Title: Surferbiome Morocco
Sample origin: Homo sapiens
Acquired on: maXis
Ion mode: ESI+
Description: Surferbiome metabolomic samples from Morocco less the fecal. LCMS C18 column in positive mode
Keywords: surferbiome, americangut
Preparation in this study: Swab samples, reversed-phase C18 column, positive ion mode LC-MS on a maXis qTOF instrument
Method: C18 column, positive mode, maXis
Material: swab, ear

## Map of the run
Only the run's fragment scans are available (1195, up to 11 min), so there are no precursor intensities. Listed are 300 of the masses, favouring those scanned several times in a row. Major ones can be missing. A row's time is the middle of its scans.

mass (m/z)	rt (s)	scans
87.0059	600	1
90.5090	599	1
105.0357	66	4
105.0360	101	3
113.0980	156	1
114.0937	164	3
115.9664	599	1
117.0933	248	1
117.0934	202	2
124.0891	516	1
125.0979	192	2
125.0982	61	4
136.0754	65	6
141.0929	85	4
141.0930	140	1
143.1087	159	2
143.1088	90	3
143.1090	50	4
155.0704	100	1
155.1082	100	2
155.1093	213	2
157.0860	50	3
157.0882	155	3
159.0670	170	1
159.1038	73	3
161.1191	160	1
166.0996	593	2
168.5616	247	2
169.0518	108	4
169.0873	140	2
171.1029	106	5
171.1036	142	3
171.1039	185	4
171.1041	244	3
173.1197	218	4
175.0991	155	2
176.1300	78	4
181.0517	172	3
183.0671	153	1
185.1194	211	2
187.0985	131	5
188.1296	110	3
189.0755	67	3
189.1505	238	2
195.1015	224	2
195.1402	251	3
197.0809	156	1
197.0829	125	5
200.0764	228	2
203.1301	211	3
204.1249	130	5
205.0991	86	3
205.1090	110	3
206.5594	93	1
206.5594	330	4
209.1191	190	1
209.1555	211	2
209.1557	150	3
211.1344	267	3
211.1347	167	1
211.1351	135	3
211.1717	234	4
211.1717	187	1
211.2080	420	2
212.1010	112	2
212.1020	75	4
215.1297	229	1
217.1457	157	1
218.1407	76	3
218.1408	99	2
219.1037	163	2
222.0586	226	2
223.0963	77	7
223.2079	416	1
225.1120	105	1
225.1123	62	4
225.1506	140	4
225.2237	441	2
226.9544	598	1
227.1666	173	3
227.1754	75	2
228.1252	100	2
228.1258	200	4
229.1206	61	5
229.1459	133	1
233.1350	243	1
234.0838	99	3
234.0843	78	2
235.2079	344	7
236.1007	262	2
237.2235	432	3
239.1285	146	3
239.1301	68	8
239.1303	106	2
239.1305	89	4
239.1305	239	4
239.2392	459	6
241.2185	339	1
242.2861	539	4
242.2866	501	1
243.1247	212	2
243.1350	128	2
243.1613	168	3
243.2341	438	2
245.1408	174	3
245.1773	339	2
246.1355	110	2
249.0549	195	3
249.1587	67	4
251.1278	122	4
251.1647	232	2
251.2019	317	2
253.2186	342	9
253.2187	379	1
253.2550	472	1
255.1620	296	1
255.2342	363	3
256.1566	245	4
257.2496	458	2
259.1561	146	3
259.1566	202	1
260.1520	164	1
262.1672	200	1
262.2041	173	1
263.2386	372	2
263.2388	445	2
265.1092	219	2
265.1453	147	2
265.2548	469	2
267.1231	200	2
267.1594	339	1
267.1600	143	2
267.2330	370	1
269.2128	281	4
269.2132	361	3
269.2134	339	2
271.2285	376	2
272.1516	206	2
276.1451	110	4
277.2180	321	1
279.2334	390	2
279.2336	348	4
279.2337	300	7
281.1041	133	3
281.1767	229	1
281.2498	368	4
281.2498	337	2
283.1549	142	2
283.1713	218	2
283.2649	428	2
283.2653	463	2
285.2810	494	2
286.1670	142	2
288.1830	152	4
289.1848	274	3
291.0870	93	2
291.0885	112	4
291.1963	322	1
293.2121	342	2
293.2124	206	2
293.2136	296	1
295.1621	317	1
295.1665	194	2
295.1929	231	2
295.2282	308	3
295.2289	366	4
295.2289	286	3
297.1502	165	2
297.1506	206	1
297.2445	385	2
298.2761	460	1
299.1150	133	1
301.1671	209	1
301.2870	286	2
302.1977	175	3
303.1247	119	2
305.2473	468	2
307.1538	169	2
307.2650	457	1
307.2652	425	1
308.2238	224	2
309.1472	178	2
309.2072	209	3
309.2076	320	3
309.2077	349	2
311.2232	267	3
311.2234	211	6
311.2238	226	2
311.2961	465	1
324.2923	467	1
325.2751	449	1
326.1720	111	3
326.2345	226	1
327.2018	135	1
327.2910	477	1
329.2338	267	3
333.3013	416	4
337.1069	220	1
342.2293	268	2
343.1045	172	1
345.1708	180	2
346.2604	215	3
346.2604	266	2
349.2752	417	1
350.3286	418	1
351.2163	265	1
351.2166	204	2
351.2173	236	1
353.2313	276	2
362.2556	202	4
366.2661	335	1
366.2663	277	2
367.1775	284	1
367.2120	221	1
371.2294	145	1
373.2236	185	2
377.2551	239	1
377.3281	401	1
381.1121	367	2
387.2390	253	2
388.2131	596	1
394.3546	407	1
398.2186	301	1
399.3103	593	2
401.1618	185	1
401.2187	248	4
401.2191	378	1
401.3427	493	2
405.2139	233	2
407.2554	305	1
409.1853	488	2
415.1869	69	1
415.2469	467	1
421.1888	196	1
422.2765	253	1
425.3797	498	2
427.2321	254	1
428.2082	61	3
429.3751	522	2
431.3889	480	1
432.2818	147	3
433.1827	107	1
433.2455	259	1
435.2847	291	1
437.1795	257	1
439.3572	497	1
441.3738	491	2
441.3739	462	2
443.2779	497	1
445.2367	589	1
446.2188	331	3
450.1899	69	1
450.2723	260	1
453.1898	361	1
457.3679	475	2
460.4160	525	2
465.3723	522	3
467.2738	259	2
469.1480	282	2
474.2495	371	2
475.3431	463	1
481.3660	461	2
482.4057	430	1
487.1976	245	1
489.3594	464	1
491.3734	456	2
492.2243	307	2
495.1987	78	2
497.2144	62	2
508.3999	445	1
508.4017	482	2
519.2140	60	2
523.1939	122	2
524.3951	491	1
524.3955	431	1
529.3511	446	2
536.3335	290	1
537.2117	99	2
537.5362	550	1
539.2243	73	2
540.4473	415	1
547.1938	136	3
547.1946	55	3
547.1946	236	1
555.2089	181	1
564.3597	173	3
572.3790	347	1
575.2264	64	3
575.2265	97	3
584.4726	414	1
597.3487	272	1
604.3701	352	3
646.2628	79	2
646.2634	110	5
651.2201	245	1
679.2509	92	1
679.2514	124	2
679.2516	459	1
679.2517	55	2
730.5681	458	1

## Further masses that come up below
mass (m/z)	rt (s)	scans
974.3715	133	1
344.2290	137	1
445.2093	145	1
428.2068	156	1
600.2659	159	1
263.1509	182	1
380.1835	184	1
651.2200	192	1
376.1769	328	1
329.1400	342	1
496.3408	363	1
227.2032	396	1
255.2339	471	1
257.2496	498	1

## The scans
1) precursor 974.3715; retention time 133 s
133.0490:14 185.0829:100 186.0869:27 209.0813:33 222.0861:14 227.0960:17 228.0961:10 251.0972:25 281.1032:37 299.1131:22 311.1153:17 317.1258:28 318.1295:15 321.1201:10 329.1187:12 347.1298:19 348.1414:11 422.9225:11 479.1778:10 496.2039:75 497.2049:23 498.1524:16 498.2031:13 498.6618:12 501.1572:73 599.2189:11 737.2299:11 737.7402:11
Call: [2M+NH4]+ of C20H30O13; probably Kelampayoside A, COc1cc(OC2OC(COC3OCC(O)(CO)C3O)C(O)C(O)C2O)cc(OC)c1OC or a near isomer. This ion alone may not settle the call.
Peak formulas, by exact mass: 133.0490: C5H9O4+ | 185.0829: C9H13O4+ | 209.0813: C11H13O4+ | 281.1032: C14H17O6+ | 299.1131: C14H19O7+ | 311.1153: C15H19O7+ | 317.1258: C14H21O8+ | 318.1295: C24H16N+ | 321.1201: C13H21O9+ | 329.1187: C22H17O3+ | 347.1298: C22H19O4+ | 348.1414: C25H18NO+ | 599.2189: C24H39O17+ | 737.2299: C23H45O26+

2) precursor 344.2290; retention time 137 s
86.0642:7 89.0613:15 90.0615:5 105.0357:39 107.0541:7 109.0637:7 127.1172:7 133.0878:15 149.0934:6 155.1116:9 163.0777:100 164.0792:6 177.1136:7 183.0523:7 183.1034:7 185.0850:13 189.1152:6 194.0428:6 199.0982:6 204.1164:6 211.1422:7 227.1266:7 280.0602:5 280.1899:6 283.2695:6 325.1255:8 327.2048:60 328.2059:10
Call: Likely heptaethylene glycol, OCCOCCOCCOCCOCCOCCOCCO (C14H30O8, [M+NH4]+). Likely class: Organooxygen compounds.
Candidates for C14H30O8 [M+NH4]+, with the chance of each: 0.84 heptaethylene glycol, OCCOCCOCCOCCOCCOCCOCCO | 0.16 none of these
Peak formulas, by exact mass: 89.0613: C4H9O2+ (*CCOCCO) | 105.0357: C7H5O+ | 133.0878: C6H13O3+ (*CCOCCOCCO) | 163.0777: C10H11O2+ | 177.1136: C8H17O4+ (*CCOCCOCCOCCO) | 183.0523: C5H11O7+ | 183.1034: C10H15O3+ | 189.1152: C9H17O4+ | 327.2048: C14H31O8+ (loss of NH3)

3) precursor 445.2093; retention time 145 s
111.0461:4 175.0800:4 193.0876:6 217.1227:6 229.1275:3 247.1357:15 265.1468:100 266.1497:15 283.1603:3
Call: C21H32O10, [M+H]+: CC(C=CC1(O)C2(C)COC1(C)CC(OC1OC(CO)C(O)C(O)C1O)C2)=CC(=O)O or an isomer (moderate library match).
Peak formulas, by exact mass: 111.0461: C6H7O2+ | 193.0876: C11H13O3+ | 217.1227: C14H17O2+ | 247.1357: C15H19O3+ (loss of C6H14O7) | 265.1468: C15H21O4+ (loss of C6H12O6)

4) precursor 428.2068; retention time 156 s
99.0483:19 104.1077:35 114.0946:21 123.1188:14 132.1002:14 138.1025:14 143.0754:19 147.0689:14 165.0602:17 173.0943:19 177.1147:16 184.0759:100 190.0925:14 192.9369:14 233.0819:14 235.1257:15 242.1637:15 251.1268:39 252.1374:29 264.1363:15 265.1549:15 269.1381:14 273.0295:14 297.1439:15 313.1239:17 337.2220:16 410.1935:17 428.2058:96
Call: Tentatively the lipid LPC 9:1;O2 (C17H34NO9P, [M+H]+). A better scan would help confirm this.
Peak formulas, by exact mass: 104.1077: C5H14NO+ | 123.1188: C9H15+ | 177.1147: C8H17O4+ | 252.1374: C10H23NO4P+ (loss of C7H12O5) | 264.1363: C11H23NO4P+ (loss of C6H12O5) | 269.1381: C14H21O5+ | 313.1239: C15H22O5P+ | 410.1935: C17H33NO8P+ (loss of H2O) | 428.2058: precursor

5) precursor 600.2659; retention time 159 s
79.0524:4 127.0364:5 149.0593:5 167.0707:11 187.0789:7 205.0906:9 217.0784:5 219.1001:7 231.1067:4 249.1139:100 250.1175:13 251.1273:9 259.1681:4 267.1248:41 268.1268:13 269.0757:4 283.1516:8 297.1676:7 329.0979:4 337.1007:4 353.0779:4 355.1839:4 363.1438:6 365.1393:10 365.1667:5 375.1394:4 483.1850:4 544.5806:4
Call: [M+NH4]+ of C28H38O13: Lyoniresinol 9'-glucoside, COc1cc(C2c3c(cc(OC)c(O)c3OC)CC(CO)C2COC2OC(CO)C(O)C(O)C2O)cc(OC)c1O, or an isomer much like it.
Candidates for C28H38O13 [M+NH4]+, with the chance of each: 0.45 Lyoniresinol 9'-glucoside, COc1cc(C2c3c(cc(OC)c(O)c3OC)CC(CO)C2COC2OC(CO)C(O)C(O)C2O)cc(OC)c1O | 0.05 Lyoniresinol 9-glucoside, COc1cc(C2c3c(cc(OC)c(O)c3OC)CC(COC3OC(CO)C(O)C(O)C3O)C2CO)cc(OC)c1O | 0.04 COc1cc(C2c3c(cc(OC)c(OC)c3O)CC(COC3OC(CO)C(O)C(O)C3O)C2CO)cc(O)c1OC | 0.46 none of these
Peak formulas, by exact mass: 149.0593: C9H9O2+ | 167.0707: C9H11O3+ | 187.0789: C12H11O2+ | 249.1139: C14H17O4+ | 251.1273: C14H19O4+ | 267.1248: C14H19O5+ | 283.1516: C22H19+ | 297.1676: C23H21+ | 337.1007: C9H21O13+ | 363.1438: C19H23O7+

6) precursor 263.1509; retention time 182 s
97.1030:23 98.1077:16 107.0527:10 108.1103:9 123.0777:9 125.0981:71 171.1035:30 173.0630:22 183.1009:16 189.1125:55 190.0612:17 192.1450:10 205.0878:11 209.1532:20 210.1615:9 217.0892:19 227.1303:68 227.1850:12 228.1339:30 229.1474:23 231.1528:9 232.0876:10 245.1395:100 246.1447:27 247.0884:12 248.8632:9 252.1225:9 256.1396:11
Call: Tentatively the lipid MG 9:1;O2 (C12H22O6, [M+H]+).
Peak formulas, by exact mass: 97.1030: C7H13+ (loss of C5H10O6) | 125.0981: C8H13O+ (loss of C4H10O5) | 171.1035: C9H15O3+ (loss of C3H8O3) | 189.1125: C9H17O4+ (loss of C3H6O2) | 227.1303: C12H19O4+ (loss of 2 H2O) | 245.1395: C12H21O5+ (loss of H2O)

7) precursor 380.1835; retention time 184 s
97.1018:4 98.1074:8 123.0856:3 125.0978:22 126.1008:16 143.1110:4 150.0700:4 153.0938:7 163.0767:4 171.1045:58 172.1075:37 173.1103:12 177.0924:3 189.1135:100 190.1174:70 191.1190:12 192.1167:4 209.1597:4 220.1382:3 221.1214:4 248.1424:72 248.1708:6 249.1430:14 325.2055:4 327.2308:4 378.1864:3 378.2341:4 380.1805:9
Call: Tentatively CCCCCC(=O)Cc1cnc2ccn(C3OC(CO)C(O)C3O)c(=O)n12 (C18H25N3O6, [M+H]+).
Candidates for C18H25N3O6 [M+H]+, with the chance of each: 0.51 CCCCCC(=O)Cc1cnc2ccn(C3OC(CO)C(O)C3O)c(=O)n12 | 0.49 none of these
Peak formulas, by exact mass: 97.1018: C7H13+ | 125.0978: C8H13O+ | 153.0938: C9H13O2+ | 171.1045: C9H15O3+ | 189.1135: C9H17O4+ (loss of C9H9N3O2) | 248.1424: C13H18N3O2+ (loss of C5H8O4) | 380.1805: precursor

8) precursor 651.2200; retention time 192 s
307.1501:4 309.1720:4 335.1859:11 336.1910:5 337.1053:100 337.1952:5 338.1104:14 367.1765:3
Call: Likely Diethylene glycol dibenzoate, O=C(OCCOCCOC(=O)c1ccccc1)c1ccccc1 (C18H18O5, [2M+Na]+). This ion alone may not settle the call.

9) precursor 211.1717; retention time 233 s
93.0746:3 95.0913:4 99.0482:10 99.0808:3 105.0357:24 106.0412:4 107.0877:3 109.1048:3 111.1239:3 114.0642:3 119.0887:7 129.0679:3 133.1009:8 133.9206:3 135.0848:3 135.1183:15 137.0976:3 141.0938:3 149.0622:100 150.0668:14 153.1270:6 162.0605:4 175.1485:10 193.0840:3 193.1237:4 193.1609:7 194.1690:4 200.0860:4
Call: C13H23O2+; most likely C13H22O2 as [M+H]+. No structure assigned. Much of the strong signal is not assigned to this ion.

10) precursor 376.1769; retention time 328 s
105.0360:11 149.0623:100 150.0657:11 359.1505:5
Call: C20H22O6, seen as [M+NH4]+; assigned to Triethylene glycol dibenzoate, O=C(OCCOCCOCCOC(=O)c1ccccc1)c1ccccc1.
Candidates for C20H22O6 [M+NH4]+, with the chance of each: 0.97 Triethylene glycol dibenzoate, O=C(OCCOCCOCCOC(=O)c1ccccc1)c1ccccc1 | 0.03 none of these
Peak formulas, by exact mass: 105.0360: C7H5O+ benzoyl | 149.0623: C9H9O2+ (*CCOC(=O)c1ccccc1) | 359.1505: C20H23O6+ (loss of NH3)

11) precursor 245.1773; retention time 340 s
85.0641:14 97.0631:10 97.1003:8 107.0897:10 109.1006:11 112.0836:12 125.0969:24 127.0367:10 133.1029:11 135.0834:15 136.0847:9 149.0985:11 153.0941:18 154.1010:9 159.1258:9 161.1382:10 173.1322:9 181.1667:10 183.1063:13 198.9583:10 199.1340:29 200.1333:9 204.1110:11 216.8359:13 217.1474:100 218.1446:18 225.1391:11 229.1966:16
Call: [M+H]+ of C13H24O4; probably Diethyl azelate, CCOC(=O)CCCCCCCC(=O)OCC or a near isomer.
Candidates for C13H24O4 [M+H]+, with the chance of each: 0.43 Diethyl azelate, CCOC(=O)CCCCCCCC(=O)OCC | 0.04 diethyl 2-hexylpropanedioate, CCCCCCC(C(=O)OCC)C(=O)OCC | 0.53 none of these
Peak formulas, by exact mass: 85.0641: C5H9O+ (loss of C8H16O3) | 97.1003: C7H13+ (loss of C6H12O4) | 109.1006: C8H13+ (loss of C5H12O4) | 125.0969: C8H13O+ (loss of C5H12O3) | 133.1029: C10H13+ | 149.0985: C10H13O+ | 173.1322: C13H17+ | 199.1340: C11H19O3+ (loss of C2H6O) | 217.1474: C11H21O4+ (loss of C2H4)

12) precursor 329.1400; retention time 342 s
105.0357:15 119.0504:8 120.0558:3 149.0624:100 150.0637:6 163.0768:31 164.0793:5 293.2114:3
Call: Tentatively 2-(2-benzoyloxyethoxy)ethyl 4-methylbenzoate, Cc1ccc(C(=O)OCCOCCOC(=O)c2ccccc2)cc1 (C19H20O5, [M+H]+). Likely class: Benzene and substituted derivatives.
Candidates for C19H20O5 [M+H]+, with the chance of each: 0.58 2-(2-benzoyloxyethoxy)ethyl 4-methylbenzoate, Cc1ccc(C(=O)OCCOCCOC(=O)c2ccccc2)cc1 | 0.42 none of these
Peak formulas, by exact mass: 105.0357: C7H5O+ | 119.0504: C8H7O+ | 149.0624: C9H9O2+ (loss of C10H12O3) | 163.0768: C10H11O2+ (loss of C9H10O3)

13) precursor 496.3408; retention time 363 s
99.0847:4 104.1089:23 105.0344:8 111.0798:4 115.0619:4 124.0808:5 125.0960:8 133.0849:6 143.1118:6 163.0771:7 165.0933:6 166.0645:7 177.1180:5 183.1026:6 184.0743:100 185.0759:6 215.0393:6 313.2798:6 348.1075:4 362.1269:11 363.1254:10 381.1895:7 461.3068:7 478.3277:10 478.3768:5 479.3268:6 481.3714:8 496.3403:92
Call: LPC 16:0, C24H50NO7P, [M+H]+; lysophosphatidylcholine by its class-specific fragments.
Peak formulas, by exact mass: 104.1089: C5H14NO+ | 105.0344: C7H5O+ | 111.0798: C7H11O+ | 125.0960: C8H13O+ | 163.0771: C10H11O2+ | 165.0933: C10H13O2+ | 166.0645: C5H13NO3P+ | 183.1026: C10H15O3+ | 184.0743: C5H15NO4P+ | 461.3068: C24H46O6P+ (loss of H2O + NH3) | 496.3403: precursor

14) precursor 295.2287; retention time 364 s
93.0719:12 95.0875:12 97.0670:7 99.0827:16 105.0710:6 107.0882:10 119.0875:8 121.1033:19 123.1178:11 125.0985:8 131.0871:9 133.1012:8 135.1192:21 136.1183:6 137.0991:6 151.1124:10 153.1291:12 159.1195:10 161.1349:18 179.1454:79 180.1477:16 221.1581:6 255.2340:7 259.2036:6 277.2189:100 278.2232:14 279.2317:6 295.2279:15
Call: C18H30O3, [M+H]+: FA 18:3;O or an isomer (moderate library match).
Peak formulas, by exact mass: 93.0719: C7H9+ | 95.0875: C7H11+ | 97.0670: C6H9O+ (loss of C12H22O2) | 99.0827: C6H11O+ (loss of C12H20O2) | 105.0710: C8H9+ (loss of C10H22O3) | 119.0875: C9H11+ (loss of C9H20O3) | 121.1033: C9H13+ (loss of C9H18O3) | 123.1178: C9H15+ (loss of C9H16O3) | 131.0871: C10H11+ | 133.1012: C10H13+ (loss of C8H18O3) | 135.1192: C10H15+ (loss of C8H16O3) | 151.1124: C10H15O+ (loss of C8H16O2) | 159.1195: C12H15+ | 161.1349: C12H17+ (loss of C6H14O3) | 179.1454: C12H19O+ (loss of C6H12O2) | 277.2189: C18H29O2+ (loss of H2O) | 295.2279: precursor

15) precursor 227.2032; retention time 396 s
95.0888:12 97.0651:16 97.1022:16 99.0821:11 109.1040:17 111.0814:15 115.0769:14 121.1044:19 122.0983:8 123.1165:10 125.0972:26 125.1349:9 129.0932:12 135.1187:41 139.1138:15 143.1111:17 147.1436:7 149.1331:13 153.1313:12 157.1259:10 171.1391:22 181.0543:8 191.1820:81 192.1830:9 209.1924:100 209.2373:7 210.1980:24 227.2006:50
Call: [M+H]+ of C14H26O2; a weak lead is delta-Tetradecalactone, CCCCCCCCCC1CCCC(=O)O1 or something close to it.
Candidates for C14H26O2 [M+H]+, with the chance of each: 0.36 delta-Tetradecalactone, CCCCCCCCCC1CCCC(=O)O1 | 0.07 gamma-Tetradecalactone, CCCCCCCCCCC1CCC(=O)O1 | 0.04 8-heptyloxocan-2-one, CCCCCCCC1CCCCCC(=O)O1 | 0.53 none of these
Peak formulas, by exact mass: 97.0651: C6H9O+ (loss of C8H18O) | 97.1022: C7H13+ (loss of C7H14O2) | 99.0821: C6H11O+ (loss of C8H16O) | 111.0814: C7H11O+ (loss of C7H16O) | 115.0769: C6H11O2+ (loss of C8H16) | 123.1165: C9H15+ (loss of C5H12O2) | 125.0972: C8H13O+ (loss of C6H14O) | 125.1349: C9H17+ (loss of C5H10O2) | 129.0932: C7H13O2+ (loss of C7H14) | 139.1138: C9H15O+ (loss of C5H12O) | 149.1331: C11H17+ | 171.1391: C10H19O2+ (loss of C4H8) | 191.1820: C14H23+ (loss of 2 H2O) | 209.1924: C14H25O+ (loss of H2O) | 227.2006: precursor

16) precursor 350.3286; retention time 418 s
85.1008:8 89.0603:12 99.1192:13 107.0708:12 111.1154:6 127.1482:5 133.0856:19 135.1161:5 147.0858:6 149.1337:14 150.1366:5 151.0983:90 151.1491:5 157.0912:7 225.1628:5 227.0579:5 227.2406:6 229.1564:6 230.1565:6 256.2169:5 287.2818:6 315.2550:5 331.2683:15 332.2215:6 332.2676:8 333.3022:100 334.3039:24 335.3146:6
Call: [M+NH4]+ of C19H40O4; a weak lead is 2-[2-(2-tridecoxyethoxy)ethoxy]ethanol, CCCCCCCCCCCCCOCCOCCOCCO or something close to it.
Peak formulas, by exact mass: 85.1008: C6H13+ | 99.1192: C7H15+ | 107.0708: C4H11O3+ | 127.1482: C9H19+ | 149.1337: C11H17+ | 151.0983: C6H15O4+ (loss of C13H29N) | 151.1491: C11H19+ | 333.3022: C19H41O4+ (loss of NH3)

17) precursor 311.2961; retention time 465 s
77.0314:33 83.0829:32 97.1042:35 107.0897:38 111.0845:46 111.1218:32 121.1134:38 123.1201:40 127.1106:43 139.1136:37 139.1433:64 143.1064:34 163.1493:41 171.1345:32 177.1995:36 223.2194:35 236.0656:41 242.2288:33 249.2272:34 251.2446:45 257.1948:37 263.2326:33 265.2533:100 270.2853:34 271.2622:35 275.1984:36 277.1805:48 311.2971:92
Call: Tentatively the lipid FA 18:1 ethyl ester (C20H38O2, [M+H]+). Much of the strong signal is not assigned to this ion.

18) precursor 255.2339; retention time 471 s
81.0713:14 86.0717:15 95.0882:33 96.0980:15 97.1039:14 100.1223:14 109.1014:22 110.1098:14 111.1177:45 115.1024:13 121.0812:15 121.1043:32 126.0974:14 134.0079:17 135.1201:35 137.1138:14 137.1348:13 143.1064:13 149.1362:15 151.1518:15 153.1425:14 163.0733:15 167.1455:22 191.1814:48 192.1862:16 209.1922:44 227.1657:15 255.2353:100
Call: Tentatively the lipid FA 14:1 ethyl ester (C16H30O2, [M+H]+).

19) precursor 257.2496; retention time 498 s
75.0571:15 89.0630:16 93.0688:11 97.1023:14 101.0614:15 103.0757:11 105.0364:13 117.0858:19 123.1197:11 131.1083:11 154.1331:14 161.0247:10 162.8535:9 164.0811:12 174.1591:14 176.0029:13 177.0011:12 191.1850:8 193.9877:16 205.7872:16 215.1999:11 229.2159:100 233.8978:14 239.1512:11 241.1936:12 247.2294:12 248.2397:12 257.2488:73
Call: [M+H]+ of C16H32O2; a weak lead is Ethyl myristate, CCCCCCCCCCCCCC(=O)OCC or something close to it.

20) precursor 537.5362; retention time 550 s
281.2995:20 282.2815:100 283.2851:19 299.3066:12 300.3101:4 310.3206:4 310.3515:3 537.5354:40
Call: [M+H]+ of C34H68N2O2; a weak lead is N-[2-(hexadecanoylamino)ethyl]hexadecanamide, CCCCCCCCCCCCCCCC(=O)NCCNC(=O)CCCCCCCCCCCCCCC or something close to it.
Peak formulas, by exact mass: 281.2995: C18H37N2+ | 282.2815: C18H36NO+ | 299.3066: C18H39N2O+ | 537.5354: precursor

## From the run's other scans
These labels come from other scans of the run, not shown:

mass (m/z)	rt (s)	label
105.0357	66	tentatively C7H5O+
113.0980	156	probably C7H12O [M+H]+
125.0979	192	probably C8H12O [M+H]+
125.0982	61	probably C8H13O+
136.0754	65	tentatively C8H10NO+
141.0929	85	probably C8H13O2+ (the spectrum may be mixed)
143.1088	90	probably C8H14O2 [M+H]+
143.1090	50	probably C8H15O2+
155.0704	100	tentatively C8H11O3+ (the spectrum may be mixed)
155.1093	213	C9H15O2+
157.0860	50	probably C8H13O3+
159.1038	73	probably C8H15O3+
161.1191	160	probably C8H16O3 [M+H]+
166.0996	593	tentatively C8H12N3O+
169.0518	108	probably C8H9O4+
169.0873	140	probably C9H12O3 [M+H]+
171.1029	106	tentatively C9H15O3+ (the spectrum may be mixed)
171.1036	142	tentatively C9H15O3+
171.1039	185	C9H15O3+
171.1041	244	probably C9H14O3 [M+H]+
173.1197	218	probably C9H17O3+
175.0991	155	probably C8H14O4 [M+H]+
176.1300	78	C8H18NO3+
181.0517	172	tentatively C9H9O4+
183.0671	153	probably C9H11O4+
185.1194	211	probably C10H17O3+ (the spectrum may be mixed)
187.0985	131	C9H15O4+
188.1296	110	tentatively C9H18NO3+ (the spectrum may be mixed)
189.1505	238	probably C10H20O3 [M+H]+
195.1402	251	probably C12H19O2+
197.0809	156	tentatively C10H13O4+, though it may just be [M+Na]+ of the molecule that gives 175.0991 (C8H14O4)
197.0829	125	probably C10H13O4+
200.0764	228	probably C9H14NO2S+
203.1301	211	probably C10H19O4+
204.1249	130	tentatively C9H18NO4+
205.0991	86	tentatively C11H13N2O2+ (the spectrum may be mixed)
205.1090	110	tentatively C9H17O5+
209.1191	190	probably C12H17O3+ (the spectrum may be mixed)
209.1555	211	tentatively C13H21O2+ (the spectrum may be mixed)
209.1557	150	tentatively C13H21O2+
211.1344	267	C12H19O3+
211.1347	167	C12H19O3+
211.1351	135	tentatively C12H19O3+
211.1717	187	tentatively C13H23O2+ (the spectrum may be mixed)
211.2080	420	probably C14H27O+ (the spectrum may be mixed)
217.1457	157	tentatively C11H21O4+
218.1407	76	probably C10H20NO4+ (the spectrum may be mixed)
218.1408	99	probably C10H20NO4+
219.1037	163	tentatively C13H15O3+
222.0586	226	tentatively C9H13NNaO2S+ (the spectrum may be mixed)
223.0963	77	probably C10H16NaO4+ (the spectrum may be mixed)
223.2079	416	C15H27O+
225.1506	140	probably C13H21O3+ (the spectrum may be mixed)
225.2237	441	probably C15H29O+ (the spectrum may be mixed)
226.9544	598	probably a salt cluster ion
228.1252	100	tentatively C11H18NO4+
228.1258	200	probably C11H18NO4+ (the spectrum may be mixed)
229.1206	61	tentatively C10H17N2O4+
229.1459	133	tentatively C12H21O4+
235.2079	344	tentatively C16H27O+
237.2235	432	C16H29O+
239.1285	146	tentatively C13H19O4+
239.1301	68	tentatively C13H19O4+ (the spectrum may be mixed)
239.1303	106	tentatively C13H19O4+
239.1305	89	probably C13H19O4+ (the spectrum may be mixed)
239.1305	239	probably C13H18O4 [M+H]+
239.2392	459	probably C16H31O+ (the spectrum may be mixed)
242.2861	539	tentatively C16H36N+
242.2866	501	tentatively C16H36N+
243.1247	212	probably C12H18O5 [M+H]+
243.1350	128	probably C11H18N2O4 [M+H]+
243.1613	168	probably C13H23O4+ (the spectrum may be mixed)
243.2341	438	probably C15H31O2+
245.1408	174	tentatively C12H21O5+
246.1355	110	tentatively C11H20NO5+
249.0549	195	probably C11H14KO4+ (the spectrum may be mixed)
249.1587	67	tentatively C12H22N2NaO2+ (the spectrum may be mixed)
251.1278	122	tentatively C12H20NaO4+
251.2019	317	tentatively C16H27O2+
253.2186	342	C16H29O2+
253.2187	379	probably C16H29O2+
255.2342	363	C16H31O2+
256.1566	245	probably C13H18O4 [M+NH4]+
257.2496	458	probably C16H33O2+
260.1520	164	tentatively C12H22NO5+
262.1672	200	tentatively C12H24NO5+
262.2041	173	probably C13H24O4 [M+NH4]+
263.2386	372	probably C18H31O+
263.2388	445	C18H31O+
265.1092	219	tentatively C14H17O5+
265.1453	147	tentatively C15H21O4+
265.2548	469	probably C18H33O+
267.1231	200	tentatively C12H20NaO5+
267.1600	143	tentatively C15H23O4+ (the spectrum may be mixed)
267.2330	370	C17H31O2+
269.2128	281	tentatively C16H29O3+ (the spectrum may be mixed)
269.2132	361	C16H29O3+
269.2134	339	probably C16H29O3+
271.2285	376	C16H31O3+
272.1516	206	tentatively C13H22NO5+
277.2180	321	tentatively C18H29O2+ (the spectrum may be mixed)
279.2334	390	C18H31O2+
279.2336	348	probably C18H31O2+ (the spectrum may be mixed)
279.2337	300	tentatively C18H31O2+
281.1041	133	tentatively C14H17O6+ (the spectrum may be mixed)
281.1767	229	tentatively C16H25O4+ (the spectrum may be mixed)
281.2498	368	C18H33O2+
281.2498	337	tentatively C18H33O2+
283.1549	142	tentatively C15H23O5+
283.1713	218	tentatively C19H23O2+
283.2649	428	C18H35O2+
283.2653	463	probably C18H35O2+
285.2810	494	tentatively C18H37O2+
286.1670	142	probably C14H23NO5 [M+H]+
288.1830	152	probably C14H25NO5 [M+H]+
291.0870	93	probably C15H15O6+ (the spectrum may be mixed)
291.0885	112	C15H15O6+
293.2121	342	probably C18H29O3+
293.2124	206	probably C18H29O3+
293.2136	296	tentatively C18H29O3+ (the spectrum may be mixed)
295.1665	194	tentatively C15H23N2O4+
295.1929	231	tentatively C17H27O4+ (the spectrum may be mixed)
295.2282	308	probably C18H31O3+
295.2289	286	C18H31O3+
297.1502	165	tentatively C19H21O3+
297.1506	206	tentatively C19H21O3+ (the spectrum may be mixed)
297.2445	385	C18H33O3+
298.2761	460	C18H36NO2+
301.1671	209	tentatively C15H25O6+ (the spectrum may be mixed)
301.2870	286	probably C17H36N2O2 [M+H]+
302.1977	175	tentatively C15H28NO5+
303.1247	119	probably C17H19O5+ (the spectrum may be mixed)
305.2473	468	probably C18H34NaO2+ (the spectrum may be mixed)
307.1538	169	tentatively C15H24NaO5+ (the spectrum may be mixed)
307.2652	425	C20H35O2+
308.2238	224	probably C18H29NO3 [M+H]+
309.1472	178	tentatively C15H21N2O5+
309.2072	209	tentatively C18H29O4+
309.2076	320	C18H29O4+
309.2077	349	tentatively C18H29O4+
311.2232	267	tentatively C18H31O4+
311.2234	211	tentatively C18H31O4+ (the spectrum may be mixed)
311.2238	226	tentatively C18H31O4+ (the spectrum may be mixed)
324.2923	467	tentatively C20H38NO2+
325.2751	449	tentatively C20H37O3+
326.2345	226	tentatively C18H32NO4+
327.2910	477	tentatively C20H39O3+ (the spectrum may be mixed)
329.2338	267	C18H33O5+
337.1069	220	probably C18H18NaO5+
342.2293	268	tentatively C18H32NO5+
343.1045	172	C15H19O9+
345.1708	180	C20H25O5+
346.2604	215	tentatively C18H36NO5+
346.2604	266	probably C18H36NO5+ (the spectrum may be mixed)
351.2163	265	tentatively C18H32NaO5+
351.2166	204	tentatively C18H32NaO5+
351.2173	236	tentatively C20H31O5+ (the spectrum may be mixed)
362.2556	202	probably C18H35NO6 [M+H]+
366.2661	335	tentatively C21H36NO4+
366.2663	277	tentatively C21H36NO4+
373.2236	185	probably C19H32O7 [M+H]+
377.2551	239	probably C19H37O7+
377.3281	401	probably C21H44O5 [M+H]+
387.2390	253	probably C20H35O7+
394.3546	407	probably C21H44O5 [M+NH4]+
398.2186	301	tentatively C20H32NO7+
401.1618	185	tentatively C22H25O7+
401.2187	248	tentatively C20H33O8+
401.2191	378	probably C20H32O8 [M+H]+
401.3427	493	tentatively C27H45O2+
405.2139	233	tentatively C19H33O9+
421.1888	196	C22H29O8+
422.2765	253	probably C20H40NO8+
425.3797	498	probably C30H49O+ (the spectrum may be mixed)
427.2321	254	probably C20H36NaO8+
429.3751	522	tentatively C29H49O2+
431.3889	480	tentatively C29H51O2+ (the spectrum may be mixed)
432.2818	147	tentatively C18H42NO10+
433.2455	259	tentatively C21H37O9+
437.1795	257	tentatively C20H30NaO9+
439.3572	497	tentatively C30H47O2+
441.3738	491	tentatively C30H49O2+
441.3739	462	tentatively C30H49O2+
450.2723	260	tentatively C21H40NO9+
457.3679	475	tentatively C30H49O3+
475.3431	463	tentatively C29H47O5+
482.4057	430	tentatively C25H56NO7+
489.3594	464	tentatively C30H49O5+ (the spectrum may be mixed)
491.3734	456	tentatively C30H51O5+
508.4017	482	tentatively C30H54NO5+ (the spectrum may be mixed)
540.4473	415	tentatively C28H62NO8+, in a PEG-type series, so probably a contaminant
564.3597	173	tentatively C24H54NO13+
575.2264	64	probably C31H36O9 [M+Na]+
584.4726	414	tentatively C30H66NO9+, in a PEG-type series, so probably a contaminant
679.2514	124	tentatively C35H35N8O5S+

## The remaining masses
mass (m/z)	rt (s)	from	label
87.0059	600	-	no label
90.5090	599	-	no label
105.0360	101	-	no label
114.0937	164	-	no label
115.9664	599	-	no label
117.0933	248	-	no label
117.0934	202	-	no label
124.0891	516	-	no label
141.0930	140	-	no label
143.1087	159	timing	probably [M+H-H2O]+ of the molecule that gives 161.1191 (C8H16O3)
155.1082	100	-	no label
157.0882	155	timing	probably [M+H-H2O]+ of the molecule that gives 175.0991 (C8H14O4)
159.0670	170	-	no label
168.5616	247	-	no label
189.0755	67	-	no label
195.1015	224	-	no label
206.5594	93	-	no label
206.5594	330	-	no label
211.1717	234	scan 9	probably C13H22O2 [M+H]+ (the spectrum may be mixed)
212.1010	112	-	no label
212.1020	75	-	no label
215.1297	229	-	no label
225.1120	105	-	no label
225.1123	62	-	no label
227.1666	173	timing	probably [M+H-H2O]+ of the molecule that gives 262.2041 (C13H24O4)
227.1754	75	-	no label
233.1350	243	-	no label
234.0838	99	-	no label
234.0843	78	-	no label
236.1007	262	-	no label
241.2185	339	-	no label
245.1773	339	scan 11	likely Diethyl azelate or an isomer, C13H24O4 [M+H]+, usually a lab contaminant
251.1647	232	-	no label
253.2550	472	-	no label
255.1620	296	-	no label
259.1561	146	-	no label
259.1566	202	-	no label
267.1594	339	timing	probably [M+Na]+ of the molecule that gives 245.1773 (likely Diethyl azelate or an isomer), usually a lab contaminant
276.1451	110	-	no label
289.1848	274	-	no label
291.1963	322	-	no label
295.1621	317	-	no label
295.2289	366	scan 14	tentatively FA 18:3;O or an isomer, C18H30O3 [M+H]+
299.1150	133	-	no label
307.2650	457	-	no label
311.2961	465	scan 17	tentatively FA 18:1 ethyl ester, C20H38O2 [M+H]+ (the spectrum may be mixed)
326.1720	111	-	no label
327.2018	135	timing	probably [M+H]+ of the molecule that gives 344.2290 (likely heptaethylene glycol), usually a lab contaminant
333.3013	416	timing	probably [M+H]+ of the molecule that gives 350.3286 (tentatively 2-[2-(2-tridecoxyethoxy)ethoxy]ethanol or an isomer), usually a lab contaminant
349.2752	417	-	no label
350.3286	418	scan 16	tentatively 2-[2-(2-tridecoxyethoxy)ethoxy]ethanol or an isomer, C19H40O4 [M+NH4]+, usually a lab contaminant
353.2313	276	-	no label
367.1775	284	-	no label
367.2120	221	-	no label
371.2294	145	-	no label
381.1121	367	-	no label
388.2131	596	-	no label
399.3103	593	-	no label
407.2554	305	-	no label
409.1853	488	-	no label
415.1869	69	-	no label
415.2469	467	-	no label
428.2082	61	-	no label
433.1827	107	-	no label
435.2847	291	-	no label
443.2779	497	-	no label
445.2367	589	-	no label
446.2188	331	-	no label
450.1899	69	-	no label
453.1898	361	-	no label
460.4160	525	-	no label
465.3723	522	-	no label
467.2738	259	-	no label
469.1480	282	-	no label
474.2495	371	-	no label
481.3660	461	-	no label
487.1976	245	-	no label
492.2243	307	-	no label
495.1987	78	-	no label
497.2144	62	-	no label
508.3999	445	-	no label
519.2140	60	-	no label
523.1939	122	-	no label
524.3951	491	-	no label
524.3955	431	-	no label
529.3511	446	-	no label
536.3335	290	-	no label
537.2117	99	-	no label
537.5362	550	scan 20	tentatively N-[2-(hexadecanoylamino)ethyl]hexadecanamide or an isomer, C34H68N2O2 [M+H]+, usually a lab contaminant
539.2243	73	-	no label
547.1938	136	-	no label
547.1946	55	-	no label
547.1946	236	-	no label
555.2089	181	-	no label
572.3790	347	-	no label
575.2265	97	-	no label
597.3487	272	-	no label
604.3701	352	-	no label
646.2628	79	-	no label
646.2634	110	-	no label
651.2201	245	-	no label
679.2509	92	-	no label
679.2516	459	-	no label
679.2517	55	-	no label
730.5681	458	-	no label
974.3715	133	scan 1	likely Kelampayoside A or an isomer, C20H30O13 [2M+NH4]+
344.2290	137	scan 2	likely heptaethylene glycol, C14H30O8 [M+NH4]+, usually a lab contaminant
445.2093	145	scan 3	tentatively CC(C=CC1(O)C2(C)COC1(C)CC(OC1OC(CO)C(O)C(O)C1O)C2)=CC(=O)O or an isomer, C21H32O10 [M+H]+
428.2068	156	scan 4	tentatively LPC 9:1;O2, C17H34NO9P [M+H]+
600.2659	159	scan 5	Lyoniresinol 9'-glucoside or an isomer, C28H38O13 [M+NH4]+
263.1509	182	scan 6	tentatively MG 9:1;O2, C12H22O6 [M+H]+
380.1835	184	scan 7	tentatively CCCCCC(=O)Cc1cnc2ccn(C3OC(CO)C(O)C3O)c(=O)n12, C18H25N3O6 [M+H]+
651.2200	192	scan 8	likely Diethylene glycol dibenzoate, C18H18O5 [2M+Na]+, usually a lab contaminant
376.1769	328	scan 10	Triethylene glycol dibenzoate, C20H22O6 [M+NH4]+, usually a lab contaminant
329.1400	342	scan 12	tentatively 2-(2-benzoyloxyethoxy)ethyl 4-methylbenzoate, C19H20O5 [M+H]+, usually a lab contaminant
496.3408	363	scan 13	LPC 16:0, C24H50NO7P [M+H]+
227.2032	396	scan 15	tentatively delta-Tetradecalactone or an isomer, C14H26O2 [M+H]+
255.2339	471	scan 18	tentatively FA 14:1 ethyl ester, C16H30O2 [M+H]+
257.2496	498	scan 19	tentatively Ethyl myristate or an isomer, C16H32O2 [M+H]+

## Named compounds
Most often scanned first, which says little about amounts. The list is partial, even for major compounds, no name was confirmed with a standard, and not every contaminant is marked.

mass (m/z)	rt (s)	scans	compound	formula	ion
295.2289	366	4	tentatively FA 18:3;O or an isomer	C18H30O3	[M+H]+
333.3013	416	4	tentatively 2-[2-(2-tridecoxyethoxy)ethoxy]ethanol or an isomer, usually a lab contaminant	C19H40O4	probably [M+H]+
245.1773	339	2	likely Diethyl azelate or an isomer, usually a lab contaminant	C13H24O4	[M+H]+
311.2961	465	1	tentatively FA 18:1 ethyl ester (the spectrum may be mixed)	C20H38O2	[M+H]+
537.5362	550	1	tentatively N-[2-(hexadecanoylamino)ethyl]hexadecanamide or an isomer, usually a lab contaminant	C34H68N2O2	[M+H]+
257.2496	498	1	tentatively Ethyl myristate or an isomer	C16H32O2	[M+H]+
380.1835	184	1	tentatively CCCCCC(=O)Cc1cnc2ccn(C3OC(CO)C(O)C3O)c(=O)n12	C18H25N3O6	[M+H]+
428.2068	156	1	tentatively LPC 9:1;O2	C17H34NO9P	[M+H]+
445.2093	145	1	tentatively CC(C=CC1(O)C2(C)COC1(C)CC(OC1OC(CO)C(O)C(O)C1O)C2)=CC(=O)O or an isomer	C21H32O10	[M+H]+
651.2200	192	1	likely Diethylene glycol dibenzoate, usually a lab contaminant	C18H18O5	[2M+Na]+
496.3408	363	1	LPC 16:0	C24H50NO7P	[M+H]+
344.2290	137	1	likely heptaethylene glycol, usually a lab contaminant	C14H30O8	[M+NH4]+
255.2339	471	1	tentatively FA 14:1 ethyl ester	C16H30O2	[M+H]+
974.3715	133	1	likely Kelampayoside A or an isomer	C20H30O13	[2M+NH4]+
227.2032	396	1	tentatively delta-Tetradecalactone or an isomer	C14H26O2	[M+H]+
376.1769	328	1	Triethylene glycol dibenzoate, usually a lab contaminant	C20H22O6	[M+NH4]+
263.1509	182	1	tentatively MG 9:1;O2	C12H22O6	[M+H]+
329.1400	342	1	tentatively 2-(2-benzoyloxyethoxy)ethyl 4-methylbenzoate, usually a lab contaminant	C19H20O5	[M+H]+
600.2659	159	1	Lyoniresinol 9'-glucoside or an isomer	C28H38O13	[M+NH4]+